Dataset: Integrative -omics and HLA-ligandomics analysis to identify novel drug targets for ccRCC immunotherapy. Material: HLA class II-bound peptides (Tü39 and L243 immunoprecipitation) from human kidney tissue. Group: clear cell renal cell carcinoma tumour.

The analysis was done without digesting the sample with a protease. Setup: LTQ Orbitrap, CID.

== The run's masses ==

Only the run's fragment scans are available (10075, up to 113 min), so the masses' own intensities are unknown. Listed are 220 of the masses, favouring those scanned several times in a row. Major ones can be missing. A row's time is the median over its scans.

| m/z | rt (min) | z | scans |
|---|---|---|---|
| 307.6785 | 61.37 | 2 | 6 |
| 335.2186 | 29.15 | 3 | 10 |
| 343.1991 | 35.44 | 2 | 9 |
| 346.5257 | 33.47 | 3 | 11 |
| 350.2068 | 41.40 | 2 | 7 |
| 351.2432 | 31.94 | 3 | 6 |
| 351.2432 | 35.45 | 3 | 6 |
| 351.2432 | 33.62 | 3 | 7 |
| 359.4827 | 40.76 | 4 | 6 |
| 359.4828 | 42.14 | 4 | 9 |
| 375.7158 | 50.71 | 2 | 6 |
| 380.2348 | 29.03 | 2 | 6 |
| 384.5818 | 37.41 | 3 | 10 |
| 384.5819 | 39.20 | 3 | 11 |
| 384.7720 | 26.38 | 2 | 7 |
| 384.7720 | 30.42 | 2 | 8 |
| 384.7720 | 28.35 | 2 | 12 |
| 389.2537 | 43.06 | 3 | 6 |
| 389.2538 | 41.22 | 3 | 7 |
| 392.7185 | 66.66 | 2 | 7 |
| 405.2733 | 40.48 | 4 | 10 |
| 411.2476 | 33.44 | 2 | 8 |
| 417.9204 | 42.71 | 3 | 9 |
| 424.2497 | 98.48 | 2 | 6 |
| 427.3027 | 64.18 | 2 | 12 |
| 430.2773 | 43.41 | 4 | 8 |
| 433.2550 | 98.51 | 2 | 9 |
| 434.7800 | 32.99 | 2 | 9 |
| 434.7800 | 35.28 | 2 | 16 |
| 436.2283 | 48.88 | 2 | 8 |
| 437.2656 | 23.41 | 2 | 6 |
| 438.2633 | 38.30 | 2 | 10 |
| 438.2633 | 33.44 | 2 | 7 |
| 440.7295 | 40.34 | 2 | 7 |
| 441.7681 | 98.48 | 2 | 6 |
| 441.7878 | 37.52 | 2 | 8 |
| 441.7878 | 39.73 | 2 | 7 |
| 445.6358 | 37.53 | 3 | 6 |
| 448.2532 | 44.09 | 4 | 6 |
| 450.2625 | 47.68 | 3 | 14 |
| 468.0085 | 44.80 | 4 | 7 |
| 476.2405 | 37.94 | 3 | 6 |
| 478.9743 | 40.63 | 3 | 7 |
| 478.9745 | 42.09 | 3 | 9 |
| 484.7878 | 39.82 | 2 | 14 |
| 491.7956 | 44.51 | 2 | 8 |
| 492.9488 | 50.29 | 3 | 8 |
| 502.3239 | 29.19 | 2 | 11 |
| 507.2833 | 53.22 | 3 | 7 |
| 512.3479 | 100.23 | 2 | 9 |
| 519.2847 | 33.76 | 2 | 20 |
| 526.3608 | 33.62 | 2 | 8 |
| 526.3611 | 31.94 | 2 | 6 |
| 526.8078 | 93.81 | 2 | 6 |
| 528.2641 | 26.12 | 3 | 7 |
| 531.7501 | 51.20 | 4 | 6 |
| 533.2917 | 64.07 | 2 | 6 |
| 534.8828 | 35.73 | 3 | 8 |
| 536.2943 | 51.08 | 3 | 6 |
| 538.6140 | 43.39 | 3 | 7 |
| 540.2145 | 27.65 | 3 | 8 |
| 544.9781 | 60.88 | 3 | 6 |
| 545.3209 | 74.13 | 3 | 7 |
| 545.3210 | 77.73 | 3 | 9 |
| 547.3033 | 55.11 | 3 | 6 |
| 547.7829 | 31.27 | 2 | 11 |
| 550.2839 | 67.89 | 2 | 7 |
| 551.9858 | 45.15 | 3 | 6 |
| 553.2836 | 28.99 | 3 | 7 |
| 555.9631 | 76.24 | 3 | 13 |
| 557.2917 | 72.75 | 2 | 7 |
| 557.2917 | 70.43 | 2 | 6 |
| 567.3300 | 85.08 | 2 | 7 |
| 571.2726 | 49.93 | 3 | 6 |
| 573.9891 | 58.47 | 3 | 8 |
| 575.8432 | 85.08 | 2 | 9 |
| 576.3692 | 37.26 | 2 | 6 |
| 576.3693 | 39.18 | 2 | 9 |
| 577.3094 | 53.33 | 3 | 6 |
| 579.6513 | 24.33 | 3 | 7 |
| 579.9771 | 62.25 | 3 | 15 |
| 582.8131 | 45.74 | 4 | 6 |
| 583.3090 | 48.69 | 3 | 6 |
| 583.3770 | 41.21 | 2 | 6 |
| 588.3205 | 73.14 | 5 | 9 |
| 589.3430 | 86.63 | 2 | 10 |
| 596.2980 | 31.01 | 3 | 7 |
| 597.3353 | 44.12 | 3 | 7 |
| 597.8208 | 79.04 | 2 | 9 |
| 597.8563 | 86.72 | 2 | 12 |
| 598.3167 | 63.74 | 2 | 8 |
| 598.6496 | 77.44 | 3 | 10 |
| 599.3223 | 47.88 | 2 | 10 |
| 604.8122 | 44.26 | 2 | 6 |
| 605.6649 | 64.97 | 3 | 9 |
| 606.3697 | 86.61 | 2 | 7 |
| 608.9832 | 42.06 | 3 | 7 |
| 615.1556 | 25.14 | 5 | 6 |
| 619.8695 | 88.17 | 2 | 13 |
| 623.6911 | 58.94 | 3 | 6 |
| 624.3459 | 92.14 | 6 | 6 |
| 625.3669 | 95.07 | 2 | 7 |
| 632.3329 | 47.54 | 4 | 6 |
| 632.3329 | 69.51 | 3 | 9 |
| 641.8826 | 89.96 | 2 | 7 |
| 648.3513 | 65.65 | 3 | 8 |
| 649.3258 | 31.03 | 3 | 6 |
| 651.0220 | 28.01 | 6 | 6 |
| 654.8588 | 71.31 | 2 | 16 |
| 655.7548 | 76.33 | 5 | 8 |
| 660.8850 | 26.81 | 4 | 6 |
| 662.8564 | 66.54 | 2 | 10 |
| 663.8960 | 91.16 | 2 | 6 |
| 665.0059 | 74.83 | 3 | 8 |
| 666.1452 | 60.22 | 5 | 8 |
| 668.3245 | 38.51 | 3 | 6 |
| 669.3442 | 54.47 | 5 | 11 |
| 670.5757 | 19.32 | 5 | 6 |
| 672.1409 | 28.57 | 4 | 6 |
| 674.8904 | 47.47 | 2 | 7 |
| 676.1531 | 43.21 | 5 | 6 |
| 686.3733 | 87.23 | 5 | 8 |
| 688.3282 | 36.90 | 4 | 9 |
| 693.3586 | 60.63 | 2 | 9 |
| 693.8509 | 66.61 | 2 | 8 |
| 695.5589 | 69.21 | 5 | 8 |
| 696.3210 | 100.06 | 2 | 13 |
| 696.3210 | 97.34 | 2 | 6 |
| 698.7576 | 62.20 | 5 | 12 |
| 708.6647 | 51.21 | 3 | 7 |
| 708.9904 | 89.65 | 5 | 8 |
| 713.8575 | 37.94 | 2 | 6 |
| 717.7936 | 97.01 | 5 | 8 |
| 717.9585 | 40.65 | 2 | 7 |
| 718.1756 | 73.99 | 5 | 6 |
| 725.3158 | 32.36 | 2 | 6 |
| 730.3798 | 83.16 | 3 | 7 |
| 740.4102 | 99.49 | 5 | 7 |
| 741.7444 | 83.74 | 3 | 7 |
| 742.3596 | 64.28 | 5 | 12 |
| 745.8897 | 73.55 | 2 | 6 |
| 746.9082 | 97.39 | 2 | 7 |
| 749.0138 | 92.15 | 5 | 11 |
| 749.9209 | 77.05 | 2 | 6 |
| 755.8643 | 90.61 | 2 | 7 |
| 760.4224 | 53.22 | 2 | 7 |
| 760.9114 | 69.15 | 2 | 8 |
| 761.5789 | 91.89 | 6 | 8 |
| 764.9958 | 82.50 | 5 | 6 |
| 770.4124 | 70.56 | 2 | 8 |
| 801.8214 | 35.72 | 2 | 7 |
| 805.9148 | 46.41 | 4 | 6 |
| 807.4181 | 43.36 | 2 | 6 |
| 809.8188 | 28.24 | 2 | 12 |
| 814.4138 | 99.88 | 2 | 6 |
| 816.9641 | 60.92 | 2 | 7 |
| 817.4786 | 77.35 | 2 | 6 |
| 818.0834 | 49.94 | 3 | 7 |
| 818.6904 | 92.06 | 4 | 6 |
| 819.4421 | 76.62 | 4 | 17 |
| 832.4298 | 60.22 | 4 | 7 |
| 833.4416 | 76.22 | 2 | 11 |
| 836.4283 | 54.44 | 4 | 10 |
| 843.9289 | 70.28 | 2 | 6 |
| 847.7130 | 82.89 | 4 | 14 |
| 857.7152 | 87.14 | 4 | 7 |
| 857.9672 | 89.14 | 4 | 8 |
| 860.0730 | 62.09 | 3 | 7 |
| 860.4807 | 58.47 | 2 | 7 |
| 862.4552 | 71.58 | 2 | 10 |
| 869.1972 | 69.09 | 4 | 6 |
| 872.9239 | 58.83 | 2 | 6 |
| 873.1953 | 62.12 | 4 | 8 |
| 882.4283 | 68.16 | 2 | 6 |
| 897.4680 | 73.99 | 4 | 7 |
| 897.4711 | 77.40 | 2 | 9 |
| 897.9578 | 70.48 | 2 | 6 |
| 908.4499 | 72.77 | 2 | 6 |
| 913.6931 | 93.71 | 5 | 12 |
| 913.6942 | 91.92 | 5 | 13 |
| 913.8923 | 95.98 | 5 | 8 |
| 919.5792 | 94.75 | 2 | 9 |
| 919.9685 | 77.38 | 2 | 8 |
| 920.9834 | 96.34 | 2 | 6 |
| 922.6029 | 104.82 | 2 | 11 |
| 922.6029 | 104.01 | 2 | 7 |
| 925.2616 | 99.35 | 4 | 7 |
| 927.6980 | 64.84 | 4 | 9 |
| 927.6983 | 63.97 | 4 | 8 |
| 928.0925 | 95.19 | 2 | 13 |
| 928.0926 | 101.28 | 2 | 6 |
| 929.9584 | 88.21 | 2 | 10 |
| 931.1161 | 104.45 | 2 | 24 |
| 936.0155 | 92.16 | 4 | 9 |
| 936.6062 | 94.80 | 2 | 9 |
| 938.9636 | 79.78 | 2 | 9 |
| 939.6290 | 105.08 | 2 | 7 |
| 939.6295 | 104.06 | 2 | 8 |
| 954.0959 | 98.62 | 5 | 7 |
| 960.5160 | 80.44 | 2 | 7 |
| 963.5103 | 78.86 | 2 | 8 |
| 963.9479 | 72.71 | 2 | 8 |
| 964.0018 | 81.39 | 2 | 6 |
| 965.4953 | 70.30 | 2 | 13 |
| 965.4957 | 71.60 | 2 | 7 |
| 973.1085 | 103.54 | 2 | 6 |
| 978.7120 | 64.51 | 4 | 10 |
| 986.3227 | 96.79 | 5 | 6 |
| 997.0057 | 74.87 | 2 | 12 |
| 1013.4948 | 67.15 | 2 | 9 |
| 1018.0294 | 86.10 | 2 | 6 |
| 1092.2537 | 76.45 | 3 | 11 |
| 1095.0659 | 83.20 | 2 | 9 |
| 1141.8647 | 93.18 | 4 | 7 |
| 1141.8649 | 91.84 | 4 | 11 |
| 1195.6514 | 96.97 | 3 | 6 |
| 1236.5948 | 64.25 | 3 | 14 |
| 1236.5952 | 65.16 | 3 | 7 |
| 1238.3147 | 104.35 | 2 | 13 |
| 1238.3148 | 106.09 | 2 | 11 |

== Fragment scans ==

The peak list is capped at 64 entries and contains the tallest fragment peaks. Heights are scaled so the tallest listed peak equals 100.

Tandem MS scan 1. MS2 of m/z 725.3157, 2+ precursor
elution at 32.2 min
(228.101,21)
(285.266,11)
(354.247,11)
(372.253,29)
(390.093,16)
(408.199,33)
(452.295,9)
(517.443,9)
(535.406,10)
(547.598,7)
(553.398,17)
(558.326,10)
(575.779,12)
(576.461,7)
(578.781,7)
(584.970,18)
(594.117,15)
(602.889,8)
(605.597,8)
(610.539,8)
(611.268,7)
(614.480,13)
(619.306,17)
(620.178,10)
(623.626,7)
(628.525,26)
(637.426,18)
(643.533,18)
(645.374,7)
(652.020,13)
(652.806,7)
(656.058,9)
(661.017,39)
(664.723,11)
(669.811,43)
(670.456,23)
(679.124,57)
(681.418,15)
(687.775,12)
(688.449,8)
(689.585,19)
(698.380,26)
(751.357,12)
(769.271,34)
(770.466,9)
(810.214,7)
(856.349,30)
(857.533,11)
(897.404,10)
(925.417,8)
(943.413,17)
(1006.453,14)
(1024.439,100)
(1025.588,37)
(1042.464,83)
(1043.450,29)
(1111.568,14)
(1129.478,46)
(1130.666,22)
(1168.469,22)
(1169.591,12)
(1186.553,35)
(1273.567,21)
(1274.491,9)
Best match: AGHWTSESSVSGSTG (confident, 99%)
Protein: Fibrinogen alpha chain (FGA, P02671)
Peaks accounted for: 687.78 [b(14)++] | 856.35 [b(8)] | 897.40 [y(10)] | 925.42 [b(9)-H2O] | 943.41 [b(9)] | 1024.44 [b(10)-H2O] | 1042.46 [b(10)] | 1129.48 [b(11)] | 1168.47 [b(12)-H2O] | 1186.55 [b(12)] | 1273.57 [b(13)]

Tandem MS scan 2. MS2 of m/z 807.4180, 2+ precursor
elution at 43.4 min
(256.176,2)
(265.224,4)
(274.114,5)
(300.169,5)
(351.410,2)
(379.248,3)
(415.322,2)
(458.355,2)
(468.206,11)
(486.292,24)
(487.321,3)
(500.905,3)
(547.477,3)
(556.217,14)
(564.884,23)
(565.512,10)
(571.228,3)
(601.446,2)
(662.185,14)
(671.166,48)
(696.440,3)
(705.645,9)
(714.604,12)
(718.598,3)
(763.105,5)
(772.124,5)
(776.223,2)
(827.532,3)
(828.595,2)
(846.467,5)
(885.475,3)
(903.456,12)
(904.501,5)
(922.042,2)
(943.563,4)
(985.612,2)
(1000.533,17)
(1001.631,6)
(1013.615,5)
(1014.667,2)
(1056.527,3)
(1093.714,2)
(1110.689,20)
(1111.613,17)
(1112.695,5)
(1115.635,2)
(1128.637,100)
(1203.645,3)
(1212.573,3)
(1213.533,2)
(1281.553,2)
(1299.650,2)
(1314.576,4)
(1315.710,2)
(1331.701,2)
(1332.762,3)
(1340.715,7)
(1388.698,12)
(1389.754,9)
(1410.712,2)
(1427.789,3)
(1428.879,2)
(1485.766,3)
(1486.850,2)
Best match: KPGQFIRSVDPDSPA (confident, 99%)
Protein: Na(+)/H(+) exchange regulatory cofactor NHE-RF1 (NHERF1, O14745)
Peaks accounted for: 468.21 [y(5)-H2O] | 827.53 [b(7)] | 985.61 [a(9)] | 1013.62 [b(9)] | 1056.53 [y(10)] | 1111.61 [b(10)-NH3] | 1128.64 [b(10)] | 1203.65 [y(11)] | 1331.70 [y(12)] | 1340.72 [b(12)] | 1388.70 [y(13)] | 1410.71 [b(13)-NH3] | 1427.79 [b(13)] | 1485.77 [y(14)]

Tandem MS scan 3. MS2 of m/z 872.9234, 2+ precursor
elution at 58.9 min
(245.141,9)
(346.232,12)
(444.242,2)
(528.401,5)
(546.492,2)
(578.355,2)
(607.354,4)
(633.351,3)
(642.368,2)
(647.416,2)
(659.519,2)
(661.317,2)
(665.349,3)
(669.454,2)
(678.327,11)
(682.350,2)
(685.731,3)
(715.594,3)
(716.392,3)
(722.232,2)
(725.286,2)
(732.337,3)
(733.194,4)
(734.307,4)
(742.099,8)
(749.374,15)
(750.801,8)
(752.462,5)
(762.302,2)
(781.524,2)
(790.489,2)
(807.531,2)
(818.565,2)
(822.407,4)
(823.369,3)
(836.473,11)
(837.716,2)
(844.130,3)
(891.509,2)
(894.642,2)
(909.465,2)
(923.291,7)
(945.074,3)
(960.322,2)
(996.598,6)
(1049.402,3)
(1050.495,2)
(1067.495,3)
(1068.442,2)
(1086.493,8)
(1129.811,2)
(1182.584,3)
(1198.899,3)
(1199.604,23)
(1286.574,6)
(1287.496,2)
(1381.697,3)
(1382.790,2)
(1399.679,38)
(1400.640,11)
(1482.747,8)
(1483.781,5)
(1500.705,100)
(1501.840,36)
Best match: SNNKYAASSYLSLTPE (confident, 99%)
Protein: Immunoglobulin lambda constant 2 (IGLC2, P0DOY2) (or a close relative)
Peaks accounted for: 661.32 [b(6)-NH3] | 678.33 [b(6)] | 732.34 [b(7)-NH3] | 749.37 [b(7)] | 822.41 [y(7)] | 909.47 [y(8)] | 1067.50 [y(10)] | 1068.44 [b(10)-H2O] | 1086.49 [b(10)] | 1182.58 [b(11)-NH3] | 1199.60 [b(11)] | 1286.57 [b(12)] | 1381.70 [b(13)-H2O] | 1399.68 [b(13)] | 1482.75 [b(14)-H2O] | 1500.71 [b(14)]

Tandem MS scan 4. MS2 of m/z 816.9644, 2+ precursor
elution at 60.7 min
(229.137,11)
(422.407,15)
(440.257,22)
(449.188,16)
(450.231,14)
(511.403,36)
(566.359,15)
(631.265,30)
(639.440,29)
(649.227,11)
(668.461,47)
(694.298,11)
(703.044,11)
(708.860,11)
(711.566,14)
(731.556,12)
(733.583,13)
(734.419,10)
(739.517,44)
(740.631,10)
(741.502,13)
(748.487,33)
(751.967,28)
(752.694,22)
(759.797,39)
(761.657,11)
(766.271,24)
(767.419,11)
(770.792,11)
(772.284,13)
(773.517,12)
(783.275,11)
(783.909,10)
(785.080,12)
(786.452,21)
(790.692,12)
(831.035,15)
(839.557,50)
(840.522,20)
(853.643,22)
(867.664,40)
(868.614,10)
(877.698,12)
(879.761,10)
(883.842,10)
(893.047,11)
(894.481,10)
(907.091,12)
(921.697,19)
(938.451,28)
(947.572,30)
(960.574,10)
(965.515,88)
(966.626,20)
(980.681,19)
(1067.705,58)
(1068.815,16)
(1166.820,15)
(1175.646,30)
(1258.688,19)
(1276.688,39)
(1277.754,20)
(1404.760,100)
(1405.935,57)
Best match: DTSYVSLKAPLTKPL (confident, 99%)
Protein: C-reactive protein (CRP, P02741)
Peaks accounted for: 449.19 [b(4)-H2O] | 668.46 [y(6)] | 739.52 [y(7)] | 894.48 [b(8)] | 965.52 [b(9)] | 980.68 [y(9)] | 1067.71 [y(10)] | 1166.82 [y(11)] | 1175.65 [b(11)] | 1258.69 [b(12)-H2O] | 1276.69 [b(12)] | 1404.76 [b(13)]

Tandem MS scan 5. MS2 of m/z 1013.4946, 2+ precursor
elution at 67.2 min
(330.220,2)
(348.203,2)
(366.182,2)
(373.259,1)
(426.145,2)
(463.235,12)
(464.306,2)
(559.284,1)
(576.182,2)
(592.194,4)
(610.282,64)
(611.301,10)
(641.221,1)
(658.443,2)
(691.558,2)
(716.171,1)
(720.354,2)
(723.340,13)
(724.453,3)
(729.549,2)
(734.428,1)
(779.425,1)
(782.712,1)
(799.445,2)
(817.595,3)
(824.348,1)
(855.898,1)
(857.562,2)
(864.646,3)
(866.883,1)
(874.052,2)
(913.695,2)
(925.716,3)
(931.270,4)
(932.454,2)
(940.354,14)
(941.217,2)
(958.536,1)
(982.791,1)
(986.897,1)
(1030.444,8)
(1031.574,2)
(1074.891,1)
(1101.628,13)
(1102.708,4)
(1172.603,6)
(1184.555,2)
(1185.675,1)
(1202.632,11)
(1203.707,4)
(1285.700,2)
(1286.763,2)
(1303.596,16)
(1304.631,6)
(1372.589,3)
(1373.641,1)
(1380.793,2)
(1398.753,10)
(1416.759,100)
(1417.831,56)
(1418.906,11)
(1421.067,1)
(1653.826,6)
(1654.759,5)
Best match: FPKPPSYNVATTLPSYDE (probable, 90%)
Protein: NEDD4 family-interacting protein 1 (NDFIP1, Q9BT67)
Peaks accounted for: 426.15 [y(3)] | 723.34 [y(6)] | 799.45 [b(7)-H2O] | 824.35 [y(7)] | 1202.63 [b(11)] | 1285.70 [b(12)-H2O] | 1372.59 [y(12)] | 1398.75 [b(13)-H2O] | 1416.76 [b(13)] | 1653.83 [y(15)]

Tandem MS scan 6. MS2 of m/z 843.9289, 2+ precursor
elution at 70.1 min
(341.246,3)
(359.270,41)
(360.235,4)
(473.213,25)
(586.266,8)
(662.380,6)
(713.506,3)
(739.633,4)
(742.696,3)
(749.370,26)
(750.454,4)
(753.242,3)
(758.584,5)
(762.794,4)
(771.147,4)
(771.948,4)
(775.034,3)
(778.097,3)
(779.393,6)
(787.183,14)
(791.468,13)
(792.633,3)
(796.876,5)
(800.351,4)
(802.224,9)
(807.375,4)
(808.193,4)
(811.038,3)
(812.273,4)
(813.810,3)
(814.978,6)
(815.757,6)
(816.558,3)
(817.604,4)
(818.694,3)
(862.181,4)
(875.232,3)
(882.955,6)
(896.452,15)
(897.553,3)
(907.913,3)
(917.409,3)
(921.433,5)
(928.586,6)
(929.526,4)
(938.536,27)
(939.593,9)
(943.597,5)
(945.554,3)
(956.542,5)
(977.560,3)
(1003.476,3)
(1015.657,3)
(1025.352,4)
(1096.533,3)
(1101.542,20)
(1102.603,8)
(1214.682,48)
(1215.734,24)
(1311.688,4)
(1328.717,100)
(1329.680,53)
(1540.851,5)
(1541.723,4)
Best match: HVIIQAEFYLNPDQ (confident, 99%)
Protein: HLA class II histocompatibility antigen, DR alpha chain (HLA-DRA, P01903)
Peaks accounted for: 473.21 [y(4)] | 586.27 [y(5)] | 662.38 [b(6)] | 749.37 [y(6)] | 791.47 [b(7)] | 896.45 [y(7)] | 938.54 [b(8)] | 1096.53 [y(9)] | 1101.54 [b(9)] | 1214.68 [b(10)] | 1311.69 [b(11)-NH3] | 1328.72 [b(11)] | 1540.85 [b(13)]

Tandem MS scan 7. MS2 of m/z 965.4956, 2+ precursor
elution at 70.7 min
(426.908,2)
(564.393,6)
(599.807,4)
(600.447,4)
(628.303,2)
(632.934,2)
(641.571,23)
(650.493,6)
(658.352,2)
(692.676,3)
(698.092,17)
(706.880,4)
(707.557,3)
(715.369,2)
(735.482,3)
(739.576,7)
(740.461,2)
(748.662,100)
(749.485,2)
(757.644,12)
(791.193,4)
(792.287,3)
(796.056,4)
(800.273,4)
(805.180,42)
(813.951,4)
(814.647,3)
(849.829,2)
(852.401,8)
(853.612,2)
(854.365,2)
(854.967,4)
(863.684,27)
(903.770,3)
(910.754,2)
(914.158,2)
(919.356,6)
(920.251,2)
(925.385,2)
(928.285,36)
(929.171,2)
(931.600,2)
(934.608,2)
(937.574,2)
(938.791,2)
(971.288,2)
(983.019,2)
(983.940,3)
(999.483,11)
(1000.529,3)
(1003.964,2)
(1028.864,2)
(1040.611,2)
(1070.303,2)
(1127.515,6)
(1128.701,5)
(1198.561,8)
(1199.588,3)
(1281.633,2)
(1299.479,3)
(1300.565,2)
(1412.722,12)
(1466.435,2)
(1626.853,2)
Best match: [Gln->pyro-Glu]-QINRYGHFQATITIVEG (confident, 99%)
Protein: Transmembrane glycoprotein NMB (GPNMB, Q14956)
Peaks accounted for: 599.81 [b(10)++] | 628.30 [y(12)-NH3++] | 658.35 [b(5)] | 706.88 [b(12)++] | 715.37 [b(6)] | 813.95 [b(14)++] | 852.40 [b(7)] | 854.97 [b(15)-NH3++] | 999.48 [b(8)] | 1127.52 [b(9)] | 1198.56 [b(10)] | 1281.63 [b(11)-H2O] | 1412.72 [b(12)] | 1626.85 [b(14)]

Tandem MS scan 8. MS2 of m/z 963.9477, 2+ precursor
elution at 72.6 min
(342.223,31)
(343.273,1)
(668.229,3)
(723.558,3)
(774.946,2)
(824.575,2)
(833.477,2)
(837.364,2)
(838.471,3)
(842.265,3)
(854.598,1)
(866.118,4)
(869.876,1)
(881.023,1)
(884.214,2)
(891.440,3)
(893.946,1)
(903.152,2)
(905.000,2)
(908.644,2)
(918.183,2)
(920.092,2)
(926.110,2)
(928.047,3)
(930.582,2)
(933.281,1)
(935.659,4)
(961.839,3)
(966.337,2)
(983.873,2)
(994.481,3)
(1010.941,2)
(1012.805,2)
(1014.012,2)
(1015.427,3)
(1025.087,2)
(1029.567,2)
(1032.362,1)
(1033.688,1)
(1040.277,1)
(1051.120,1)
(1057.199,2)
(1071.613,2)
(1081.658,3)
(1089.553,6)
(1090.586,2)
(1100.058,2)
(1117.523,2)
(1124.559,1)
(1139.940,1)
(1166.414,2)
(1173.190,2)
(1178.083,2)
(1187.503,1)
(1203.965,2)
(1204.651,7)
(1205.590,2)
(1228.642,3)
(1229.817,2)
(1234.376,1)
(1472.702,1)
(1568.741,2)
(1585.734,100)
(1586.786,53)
Best match: DSYSFVFSRDPNGLPPE (probable, 85%); something else (unlikely, 15%)
Protein: Retinol-binding protein 4 (RBP4, P02753)
Peaks accounted for: 994.48 [y(9)] | 1187.50 [b(10)-NH3] | 1228.64 [y(11)] | 1472.70 [b(13)] | 1568.74 [b(14)-NH3] | 1585.73 [b(14)]

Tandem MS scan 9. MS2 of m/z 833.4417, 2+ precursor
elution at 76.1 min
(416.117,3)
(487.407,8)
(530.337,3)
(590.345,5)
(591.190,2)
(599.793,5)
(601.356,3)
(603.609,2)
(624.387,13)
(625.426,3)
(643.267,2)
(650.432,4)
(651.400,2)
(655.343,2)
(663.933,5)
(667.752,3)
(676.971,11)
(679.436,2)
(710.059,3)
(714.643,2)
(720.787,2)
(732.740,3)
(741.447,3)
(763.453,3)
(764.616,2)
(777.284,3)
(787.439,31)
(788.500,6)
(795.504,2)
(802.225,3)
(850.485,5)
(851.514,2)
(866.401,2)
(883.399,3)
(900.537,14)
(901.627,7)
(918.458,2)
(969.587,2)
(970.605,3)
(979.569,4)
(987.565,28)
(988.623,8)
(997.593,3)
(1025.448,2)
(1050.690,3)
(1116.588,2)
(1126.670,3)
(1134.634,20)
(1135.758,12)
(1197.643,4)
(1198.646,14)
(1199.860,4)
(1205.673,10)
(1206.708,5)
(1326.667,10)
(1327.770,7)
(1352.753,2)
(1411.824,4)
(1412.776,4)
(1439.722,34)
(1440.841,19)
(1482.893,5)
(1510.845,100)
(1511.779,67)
Best match: LAEFAFSLYRQLAH (confident, 99%)
Protein: Alpha-1-antitrypsin (SERPINA1, P01009)
Peaks accounted for: 624.39 [y(5)] | 655.34 [b(11)-NH3++] | 787.44 [y(6)] | 900.54 [y(7)] | 969.59 [y(8)-H2O] | 987.57 [y(8)] | 1116.59 [y(9)-H2O] | 1134.63 [y(9)] | 1198.65 [b(10)] | 1205.67 [y(10)] | 1326.67 [b(11)] | 1352.75 [y(11)] | 1510.85 [b(13)]

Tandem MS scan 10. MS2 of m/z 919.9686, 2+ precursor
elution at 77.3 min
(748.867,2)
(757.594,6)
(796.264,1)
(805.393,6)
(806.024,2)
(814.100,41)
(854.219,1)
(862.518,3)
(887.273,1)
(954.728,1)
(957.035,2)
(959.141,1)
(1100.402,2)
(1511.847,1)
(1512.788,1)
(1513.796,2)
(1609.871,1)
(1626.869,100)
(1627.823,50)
Best match: DPSSPAFRIEDANLIPP (possible, 60%); something else (possible, 40%)
Protein: Thrombospondin-1 (THBS1, P07996), if the peptide is right
Peaks accounted for: 748.87 [b(14)-NH3++] | 805.39 [b(15)-NH3++] | 1609.87 [y(15)-NH3] | 1626.87 [b(15)]

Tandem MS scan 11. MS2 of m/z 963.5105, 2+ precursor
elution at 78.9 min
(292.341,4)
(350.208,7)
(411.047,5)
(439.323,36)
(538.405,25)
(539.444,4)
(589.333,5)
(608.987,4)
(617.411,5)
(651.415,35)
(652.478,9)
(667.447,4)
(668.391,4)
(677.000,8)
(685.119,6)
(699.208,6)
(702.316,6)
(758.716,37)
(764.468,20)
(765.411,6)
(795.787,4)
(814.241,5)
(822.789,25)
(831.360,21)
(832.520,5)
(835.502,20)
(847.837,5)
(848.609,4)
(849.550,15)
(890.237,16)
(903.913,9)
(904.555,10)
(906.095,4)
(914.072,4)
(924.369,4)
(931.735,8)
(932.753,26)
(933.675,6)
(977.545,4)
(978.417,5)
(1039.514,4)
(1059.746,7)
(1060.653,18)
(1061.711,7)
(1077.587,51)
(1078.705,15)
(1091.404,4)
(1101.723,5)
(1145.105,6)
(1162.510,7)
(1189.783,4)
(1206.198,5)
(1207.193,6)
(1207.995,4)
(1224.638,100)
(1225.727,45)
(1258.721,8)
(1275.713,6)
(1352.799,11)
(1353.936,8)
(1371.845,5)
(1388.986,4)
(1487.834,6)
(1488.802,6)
Best match: [Gln->pyro-Glu]-QLGEYKFQNALLVRYT (probable, 90%)
Protein: Albumin (ALB, P02768)
Peaks accounted for: 668.39 [y(11)-NH3++] | 764.47 [y(6)] | 835.50 [y(7)] | 1077.59 [y(9)] | 1162.51 [b(10)] | 1224.64 [y(10)] | 1352.80 [y(11)] | 1487.83 [b(13)]

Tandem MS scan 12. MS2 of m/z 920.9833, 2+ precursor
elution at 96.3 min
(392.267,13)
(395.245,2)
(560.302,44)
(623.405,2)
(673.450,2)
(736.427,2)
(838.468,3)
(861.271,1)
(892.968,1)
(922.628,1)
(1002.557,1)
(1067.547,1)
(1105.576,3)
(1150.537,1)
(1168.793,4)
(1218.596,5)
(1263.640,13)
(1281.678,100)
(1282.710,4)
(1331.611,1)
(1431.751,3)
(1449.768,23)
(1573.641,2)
Best match: APVELILSDETLPAPEF (probable, 90%)
Protein: Alpha-1B-glycoprotein (A1BG, P04217)
Peaks accounted for: 1067.55 [b(10)] | 1218.60 [y(11)] | 1263.64 [b(12)-H2O] | 1281.68 [b(12)] | 1431.75 [b(14)-H2O] | 1449.77 [b(14)]

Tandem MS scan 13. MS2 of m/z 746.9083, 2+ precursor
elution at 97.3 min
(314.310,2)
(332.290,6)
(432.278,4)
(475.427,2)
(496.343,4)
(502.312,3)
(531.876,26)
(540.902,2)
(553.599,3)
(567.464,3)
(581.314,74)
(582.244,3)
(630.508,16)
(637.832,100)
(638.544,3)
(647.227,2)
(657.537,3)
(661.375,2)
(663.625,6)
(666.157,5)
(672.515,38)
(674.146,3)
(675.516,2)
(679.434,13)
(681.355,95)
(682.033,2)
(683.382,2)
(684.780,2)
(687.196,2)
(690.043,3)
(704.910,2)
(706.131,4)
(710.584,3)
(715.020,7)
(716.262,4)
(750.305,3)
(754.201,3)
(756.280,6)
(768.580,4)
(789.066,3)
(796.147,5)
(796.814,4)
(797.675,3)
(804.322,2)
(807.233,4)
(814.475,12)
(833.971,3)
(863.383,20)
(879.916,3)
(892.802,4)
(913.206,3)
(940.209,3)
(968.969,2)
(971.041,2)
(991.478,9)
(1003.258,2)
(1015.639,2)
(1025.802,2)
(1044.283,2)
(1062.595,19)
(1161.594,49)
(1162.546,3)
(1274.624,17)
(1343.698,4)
Best match: TPAM[Oxidation]YVAIQAVLSL (possible, 60%); something else (possible, 40%)
Protein: Actin, cytoplasmic 2 (ACTG1, P63261) (or a close relative), if the peptide is right
Peaks accounted for: 502.31 [y(5)] | 814.48 [y(8)] | 991.48 [b(9)] | 1161.59 [b(11)] | 1343.70 [b(13)-H2O]

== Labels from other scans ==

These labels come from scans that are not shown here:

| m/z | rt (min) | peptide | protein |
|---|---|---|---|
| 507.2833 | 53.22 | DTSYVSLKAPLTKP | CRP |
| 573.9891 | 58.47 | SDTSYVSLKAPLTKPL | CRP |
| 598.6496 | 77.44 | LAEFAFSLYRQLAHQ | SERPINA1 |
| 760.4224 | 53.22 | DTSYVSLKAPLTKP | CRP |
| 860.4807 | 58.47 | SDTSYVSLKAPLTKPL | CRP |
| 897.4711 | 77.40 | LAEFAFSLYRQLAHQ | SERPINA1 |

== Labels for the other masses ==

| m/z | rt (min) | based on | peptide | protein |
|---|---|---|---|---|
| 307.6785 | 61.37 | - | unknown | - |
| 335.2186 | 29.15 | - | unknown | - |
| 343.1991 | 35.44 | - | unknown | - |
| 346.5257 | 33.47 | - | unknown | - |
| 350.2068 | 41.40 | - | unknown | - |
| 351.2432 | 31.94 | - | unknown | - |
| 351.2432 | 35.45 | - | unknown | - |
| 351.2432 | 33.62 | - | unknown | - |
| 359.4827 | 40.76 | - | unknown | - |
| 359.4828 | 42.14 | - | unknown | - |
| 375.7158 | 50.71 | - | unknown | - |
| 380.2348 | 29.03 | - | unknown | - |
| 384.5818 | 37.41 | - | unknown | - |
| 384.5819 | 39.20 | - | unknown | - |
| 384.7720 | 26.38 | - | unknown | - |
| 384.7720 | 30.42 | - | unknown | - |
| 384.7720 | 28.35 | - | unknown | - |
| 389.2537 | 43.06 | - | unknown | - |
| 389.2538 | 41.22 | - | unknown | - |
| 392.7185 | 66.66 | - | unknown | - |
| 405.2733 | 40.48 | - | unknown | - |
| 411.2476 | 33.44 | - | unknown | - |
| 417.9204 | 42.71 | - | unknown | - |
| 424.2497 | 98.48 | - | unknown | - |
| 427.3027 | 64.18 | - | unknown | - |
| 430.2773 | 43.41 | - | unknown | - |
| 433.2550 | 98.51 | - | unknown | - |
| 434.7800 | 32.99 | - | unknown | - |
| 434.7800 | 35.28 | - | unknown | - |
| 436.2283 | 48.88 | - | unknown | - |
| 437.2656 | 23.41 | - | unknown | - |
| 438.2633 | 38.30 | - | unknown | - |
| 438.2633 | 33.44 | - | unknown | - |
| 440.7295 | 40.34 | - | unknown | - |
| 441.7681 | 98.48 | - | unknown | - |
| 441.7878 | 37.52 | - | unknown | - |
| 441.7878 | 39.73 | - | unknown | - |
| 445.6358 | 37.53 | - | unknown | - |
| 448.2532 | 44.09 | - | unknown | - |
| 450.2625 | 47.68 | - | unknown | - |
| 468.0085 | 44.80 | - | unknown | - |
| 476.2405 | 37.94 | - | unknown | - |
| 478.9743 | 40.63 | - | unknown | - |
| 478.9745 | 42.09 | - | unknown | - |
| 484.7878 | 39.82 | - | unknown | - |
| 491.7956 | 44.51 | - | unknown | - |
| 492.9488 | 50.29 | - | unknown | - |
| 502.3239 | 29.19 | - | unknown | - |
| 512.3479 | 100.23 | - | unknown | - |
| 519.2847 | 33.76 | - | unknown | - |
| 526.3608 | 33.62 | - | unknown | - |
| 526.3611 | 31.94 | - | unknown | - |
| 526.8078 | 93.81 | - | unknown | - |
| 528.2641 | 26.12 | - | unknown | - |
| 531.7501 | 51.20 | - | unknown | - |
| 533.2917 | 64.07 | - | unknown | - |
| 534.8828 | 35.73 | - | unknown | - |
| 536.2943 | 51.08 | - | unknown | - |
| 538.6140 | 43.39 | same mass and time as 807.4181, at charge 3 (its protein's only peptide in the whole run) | KPGQFIRSVDPDSPA | NHERF1 (rests on one peptide) |
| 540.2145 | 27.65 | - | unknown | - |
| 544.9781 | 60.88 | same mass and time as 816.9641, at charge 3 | DTSYVSLKAPLTKPL | CRP |
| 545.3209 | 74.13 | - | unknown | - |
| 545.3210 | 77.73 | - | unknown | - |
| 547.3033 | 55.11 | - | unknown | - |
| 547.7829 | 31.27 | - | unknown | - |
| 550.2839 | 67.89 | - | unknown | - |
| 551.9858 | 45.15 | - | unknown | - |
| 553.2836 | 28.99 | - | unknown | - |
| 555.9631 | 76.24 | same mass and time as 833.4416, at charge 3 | LAEFAFSLYRQLAH | SERPINA1 |
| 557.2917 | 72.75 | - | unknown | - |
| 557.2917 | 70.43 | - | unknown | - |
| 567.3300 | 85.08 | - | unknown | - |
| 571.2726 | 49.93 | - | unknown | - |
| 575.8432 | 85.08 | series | likely an ethoxylated polymer, one of a series with steps of C2H4O | - |
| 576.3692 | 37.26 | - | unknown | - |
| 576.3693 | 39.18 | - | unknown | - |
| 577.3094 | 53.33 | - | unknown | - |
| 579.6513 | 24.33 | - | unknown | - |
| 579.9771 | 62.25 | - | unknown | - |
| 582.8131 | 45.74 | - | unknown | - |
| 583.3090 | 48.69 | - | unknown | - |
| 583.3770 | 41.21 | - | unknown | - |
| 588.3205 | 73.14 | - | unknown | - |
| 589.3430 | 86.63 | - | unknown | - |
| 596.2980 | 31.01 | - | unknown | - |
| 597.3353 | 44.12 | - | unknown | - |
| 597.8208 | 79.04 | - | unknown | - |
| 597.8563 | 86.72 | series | likely an ethoxylated polymer, one of a series with steps of C2H4O | - |
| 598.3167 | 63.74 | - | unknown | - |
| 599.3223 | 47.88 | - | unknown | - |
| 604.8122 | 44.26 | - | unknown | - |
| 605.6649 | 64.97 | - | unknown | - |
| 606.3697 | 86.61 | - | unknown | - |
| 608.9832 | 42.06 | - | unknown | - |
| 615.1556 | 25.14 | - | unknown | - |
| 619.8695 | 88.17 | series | likely an ethoxylated polymer, one of a series with steps of C2H4O | - |
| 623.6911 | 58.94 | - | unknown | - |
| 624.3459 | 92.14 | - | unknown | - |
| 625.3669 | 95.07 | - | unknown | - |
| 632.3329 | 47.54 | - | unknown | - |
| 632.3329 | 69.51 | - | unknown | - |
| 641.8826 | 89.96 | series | likely an ethoxylated polymer, one of a series with steps of C2H4O | - |
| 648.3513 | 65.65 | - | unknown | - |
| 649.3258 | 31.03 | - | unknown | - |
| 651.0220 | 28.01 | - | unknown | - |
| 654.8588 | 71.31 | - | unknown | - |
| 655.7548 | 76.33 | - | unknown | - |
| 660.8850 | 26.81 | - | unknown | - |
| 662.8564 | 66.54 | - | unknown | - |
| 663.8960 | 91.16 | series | likely an ethoxylated polymer, one of a series with steps of C2H4O | - |
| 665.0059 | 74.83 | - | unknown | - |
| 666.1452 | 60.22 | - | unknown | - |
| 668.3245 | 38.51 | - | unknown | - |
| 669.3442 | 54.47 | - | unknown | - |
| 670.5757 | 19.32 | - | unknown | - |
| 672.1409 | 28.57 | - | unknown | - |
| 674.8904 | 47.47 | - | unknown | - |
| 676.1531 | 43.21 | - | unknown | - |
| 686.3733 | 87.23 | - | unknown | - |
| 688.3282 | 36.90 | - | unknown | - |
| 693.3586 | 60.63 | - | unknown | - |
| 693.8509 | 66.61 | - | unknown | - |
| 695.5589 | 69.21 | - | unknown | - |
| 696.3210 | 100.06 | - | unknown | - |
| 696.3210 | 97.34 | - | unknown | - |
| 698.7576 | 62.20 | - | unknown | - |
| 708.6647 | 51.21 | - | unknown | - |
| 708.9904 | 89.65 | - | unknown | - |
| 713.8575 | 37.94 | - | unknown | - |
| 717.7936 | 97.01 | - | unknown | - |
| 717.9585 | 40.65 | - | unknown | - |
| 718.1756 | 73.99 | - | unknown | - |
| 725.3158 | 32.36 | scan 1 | AGHWTSESSVSGSTG | FGA |
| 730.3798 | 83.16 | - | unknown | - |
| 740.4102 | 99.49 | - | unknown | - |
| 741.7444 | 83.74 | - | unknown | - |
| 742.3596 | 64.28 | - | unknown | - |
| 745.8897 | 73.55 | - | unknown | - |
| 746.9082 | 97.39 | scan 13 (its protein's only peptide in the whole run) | TPAM[Oxidation]YVAIQAVLSL (uncertain) | ACTG1 (or a close relative), if the peptide is right (rests on one peptide) |
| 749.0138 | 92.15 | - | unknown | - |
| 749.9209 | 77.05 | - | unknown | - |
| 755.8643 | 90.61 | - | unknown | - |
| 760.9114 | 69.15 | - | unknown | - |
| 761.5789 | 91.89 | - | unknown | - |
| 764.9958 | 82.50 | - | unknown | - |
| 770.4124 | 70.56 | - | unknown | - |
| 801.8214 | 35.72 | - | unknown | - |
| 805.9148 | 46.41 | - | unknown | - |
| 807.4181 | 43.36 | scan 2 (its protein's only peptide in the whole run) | KPGQFIRSVDPDSPA | NHERF1 (rests on one peptide) |
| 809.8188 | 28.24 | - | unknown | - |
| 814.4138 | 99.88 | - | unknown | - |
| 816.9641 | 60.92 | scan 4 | DTSYVSLKAPLTKPL | CRP |
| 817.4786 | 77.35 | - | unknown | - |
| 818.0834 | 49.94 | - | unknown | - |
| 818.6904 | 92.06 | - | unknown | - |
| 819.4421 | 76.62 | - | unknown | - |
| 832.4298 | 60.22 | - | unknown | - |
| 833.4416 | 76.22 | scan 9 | LAEFAFSLYRQLAH | SERPINA1 |
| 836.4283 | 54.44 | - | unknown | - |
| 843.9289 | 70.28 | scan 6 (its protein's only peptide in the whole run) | HVIIQAEFYLNPDQ | HLA-DRA (rests on one peptide) |
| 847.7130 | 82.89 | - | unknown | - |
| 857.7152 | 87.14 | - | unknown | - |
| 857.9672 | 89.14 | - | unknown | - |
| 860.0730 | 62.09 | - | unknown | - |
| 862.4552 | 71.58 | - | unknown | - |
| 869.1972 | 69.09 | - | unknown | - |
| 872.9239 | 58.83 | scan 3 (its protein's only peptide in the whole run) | SNNKYAASSYLSLTPE | IGLC2 (or a close relative) (rests on one peptide) |
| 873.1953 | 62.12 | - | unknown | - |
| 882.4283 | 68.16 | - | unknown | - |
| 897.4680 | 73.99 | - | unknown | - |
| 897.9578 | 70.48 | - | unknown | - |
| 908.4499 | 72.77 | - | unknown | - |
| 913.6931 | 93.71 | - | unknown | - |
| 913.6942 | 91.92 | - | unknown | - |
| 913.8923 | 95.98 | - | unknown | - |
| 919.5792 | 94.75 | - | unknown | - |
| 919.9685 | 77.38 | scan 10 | DPSSPAFRIEDANLIPP (uncertain) | THBS1, if the peptide is right |
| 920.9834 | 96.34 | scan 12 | APVELILSDETLPAPEF | A1BG |
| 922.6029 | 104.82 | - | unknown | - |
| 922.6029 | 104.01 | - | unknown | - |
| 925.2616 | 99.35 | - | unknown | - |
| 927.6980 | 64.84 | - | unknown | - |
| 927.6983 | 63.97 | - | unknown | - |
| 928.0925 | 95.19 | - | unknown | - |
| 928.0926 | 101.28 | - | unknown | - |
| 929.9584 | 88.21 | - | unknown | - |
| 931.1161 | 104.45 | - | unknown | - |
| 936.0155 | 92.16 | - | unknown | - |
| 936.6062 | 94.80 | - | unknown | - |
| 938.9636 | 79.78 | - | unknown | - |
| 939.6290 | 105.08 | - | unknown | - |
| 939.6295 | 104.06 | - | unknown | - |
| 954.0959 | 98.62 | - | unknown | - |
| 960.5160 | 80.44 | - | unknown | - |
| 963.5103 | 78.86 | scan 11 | [Gln->pyro-Glu]-QLGEYKFQNALLVRYT | ALB |
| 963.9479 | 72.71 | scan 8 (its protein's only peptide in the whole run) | DSYSFVFSRDPNGLPPE | RBP4 (rests on one peptide) |
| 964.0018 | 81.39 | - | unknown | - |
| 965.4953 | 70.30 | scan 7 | [Gln->pyro-Glu]-QINRYGHFQATITIVEG | GPNMB |
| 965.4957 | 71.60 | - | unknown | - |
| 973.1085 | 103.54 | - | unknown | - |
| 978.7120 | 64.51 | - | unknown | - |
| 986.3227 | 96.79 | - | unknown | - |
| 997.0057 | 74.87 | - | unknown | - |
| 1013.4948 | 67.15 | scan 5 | FPKPPSYNVATTLPSYDE | NDFIP1 |
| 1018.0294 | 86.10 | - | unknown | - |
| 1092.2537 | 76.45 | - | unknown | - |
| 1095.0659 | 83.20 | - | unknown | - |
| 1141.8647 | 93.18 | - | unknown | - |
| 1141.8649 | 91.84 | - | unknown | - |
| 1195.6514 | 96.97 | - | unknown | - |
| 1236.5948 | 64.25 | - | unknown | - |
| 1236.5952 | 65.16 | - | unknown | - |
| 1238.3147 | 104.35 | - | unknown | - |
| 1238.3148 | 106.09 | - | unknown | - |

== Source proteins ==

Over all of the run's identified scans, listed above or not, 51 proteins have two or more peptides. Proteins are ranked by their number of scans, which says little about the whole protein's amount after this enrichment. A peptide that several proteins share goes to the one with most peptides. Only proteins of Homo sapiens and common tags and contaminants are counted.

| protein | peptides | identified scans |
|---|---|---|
| C-reactive protein (CRP, P02741) | 8 | 18 |
| Alpha-1-antitrypsin (SERPINA1, P01009) | 5 | 14 |
| Albumin (ALB, P02768) | 5 | 13 |
| Calreticulin (CALR, P27797) | 8 | 12 |
| HLA class I histocompatibility antigen, C alpha chain (HLA-C, P10321) (or a close relative) | 4 | 11 |
| Complement C3 (C3, P01024) | 4 | 10 |
| Fibrinogen gamma chain (FGG, P02679) | 5 | 9 |
| Probable serine carboxypeptidase CPVL (CPVL, Q9H3G5) | 4 | 9 |
| Fibrinogen alpha chain (FGA, P02671) | 3 | 8 |
| Basement membrane-specific heparan sulfate proteoglycan core protein (HSPG2, P98160) | 5 | 7 |
| Apolipoprotein A-II (APOA2, P02652) | 4 | 7 |
| Syntenin-1 (SDCBP, O00560) | 4 | 7 |
| Lysosomal-associated transmembrane protein 5 (LAPTM5, Q13571) | 3 | 7 |
| Epidermal growth factor receptor (EGFR, P00533) | 2 | 7 |
| Collagen alpha-2(I) chain (COL1A2, P08123) | 2 | 7 |
| Transmembrane glycoprotein NMB (GPNMB, Q14956) | 2 | 7 |
| Collagen alpha-2(IV) chain (COL4A2, P08572) | 3 | 6 |
| Hemoglobin subunit beta (HBB, P68871) | 3 | 6 |
| Low-density lipoprotein receptor-related protein 2 (LRP2, P98164) | 4 | 5 |
| Lipopolysaccharide-binding protein (LBP, P18428) | 2 | 5 |
| NEDD4 family-interacting protein 1 (NDFIP1, Q9BT67) | 2 | 5 |
| Vitronectin (VTN, P04004) | 2 | 5 |
| Dipeptidyl peptidase 1 (CTSC, P53634) | 2 | 5 |
| Apolipoprotein D (APOD, P05090) | 2 | 5 |
| Gelsolin (GSN, P06396) | 4 | 4 |
| Immunoglobulin gamma-1 heavy chain (P0DOX5) (or a close relative) | 3 | 4 |
| Alpha-2-macroglobulin (A2M, P01023) | 3 | 4 |
| Cathepsin S (CTSS, P25774) | 3 | 4 |
| Vascular cell adhesion protein 1 (VCAM1, P19320) | 3 | 4 |
| HLA class I histocompatibility antigen, alpha chain E (HLA-E, P13747) | 3 | 4 |
| Haptoglobin (HP, P00738) (or a close relative) | 2 | 4 |
| Phosphoglycerate kinase 1 (PGK1, P00558) | 2 | 4 |
| HLA class II histocompatibility antigen, DM alpha chain (HLA-DMA, P28067) | 2 | 4 |
| Glutamyl aminopeptidase (ENPEP, Q07075) | 2 | 4 |
| Cadherin-2 (CDH2, P19022) | 3 | 3 |
| Thrombospondin-1 (THBS1, P07996) | 3 | 3 |
| HLA class II histocompatibility antigen, DP alpha 1 chain (HLA-DPA1, P20036) | 3 | 3 |
| Alpha-1B-glycoprotein (A1BG, P04217) | 3 | 3 |
| Inter-alpha-trypsin inhibitor heavy chain H4 (ITIH4, Q14624) | 2 | 3 |
| Plasminogen (PLG, P00747) | 2 | 3 |
| Collagen alpha-1(I) chain (COL1A1, P02452) | 2 | 3 |
| Inosine triphosphate pyrophosphatase (ITPA, Q9BY32) | 2 | 3 |
| Alpha-enolase (ENO1, P06733) | 2 | 3 |
| Cation-independent mannose-6-phosphate receptor (IGF2R, P11717) | 2 | 3 |
| GTPase IMAP family member 1 (GIMAP1, Q8WWP7) | 2 | 3 |
| Annexin A4 (ANXA4, P09525) | 2 | 3 |
| Profilin-1 (PFN1, P07737) | 2 | 2 |
| Glutathione peroxidase 1 (GPX1, P07203) | 2 | 2 |
| Clusterin (CLU, P10909) | 2 | 2 |
| SLAM family member 5 (CD84, Q9UIB8) | 2 | 2 |
| Cubilin (CUBN, O60494) | 2 | 2 |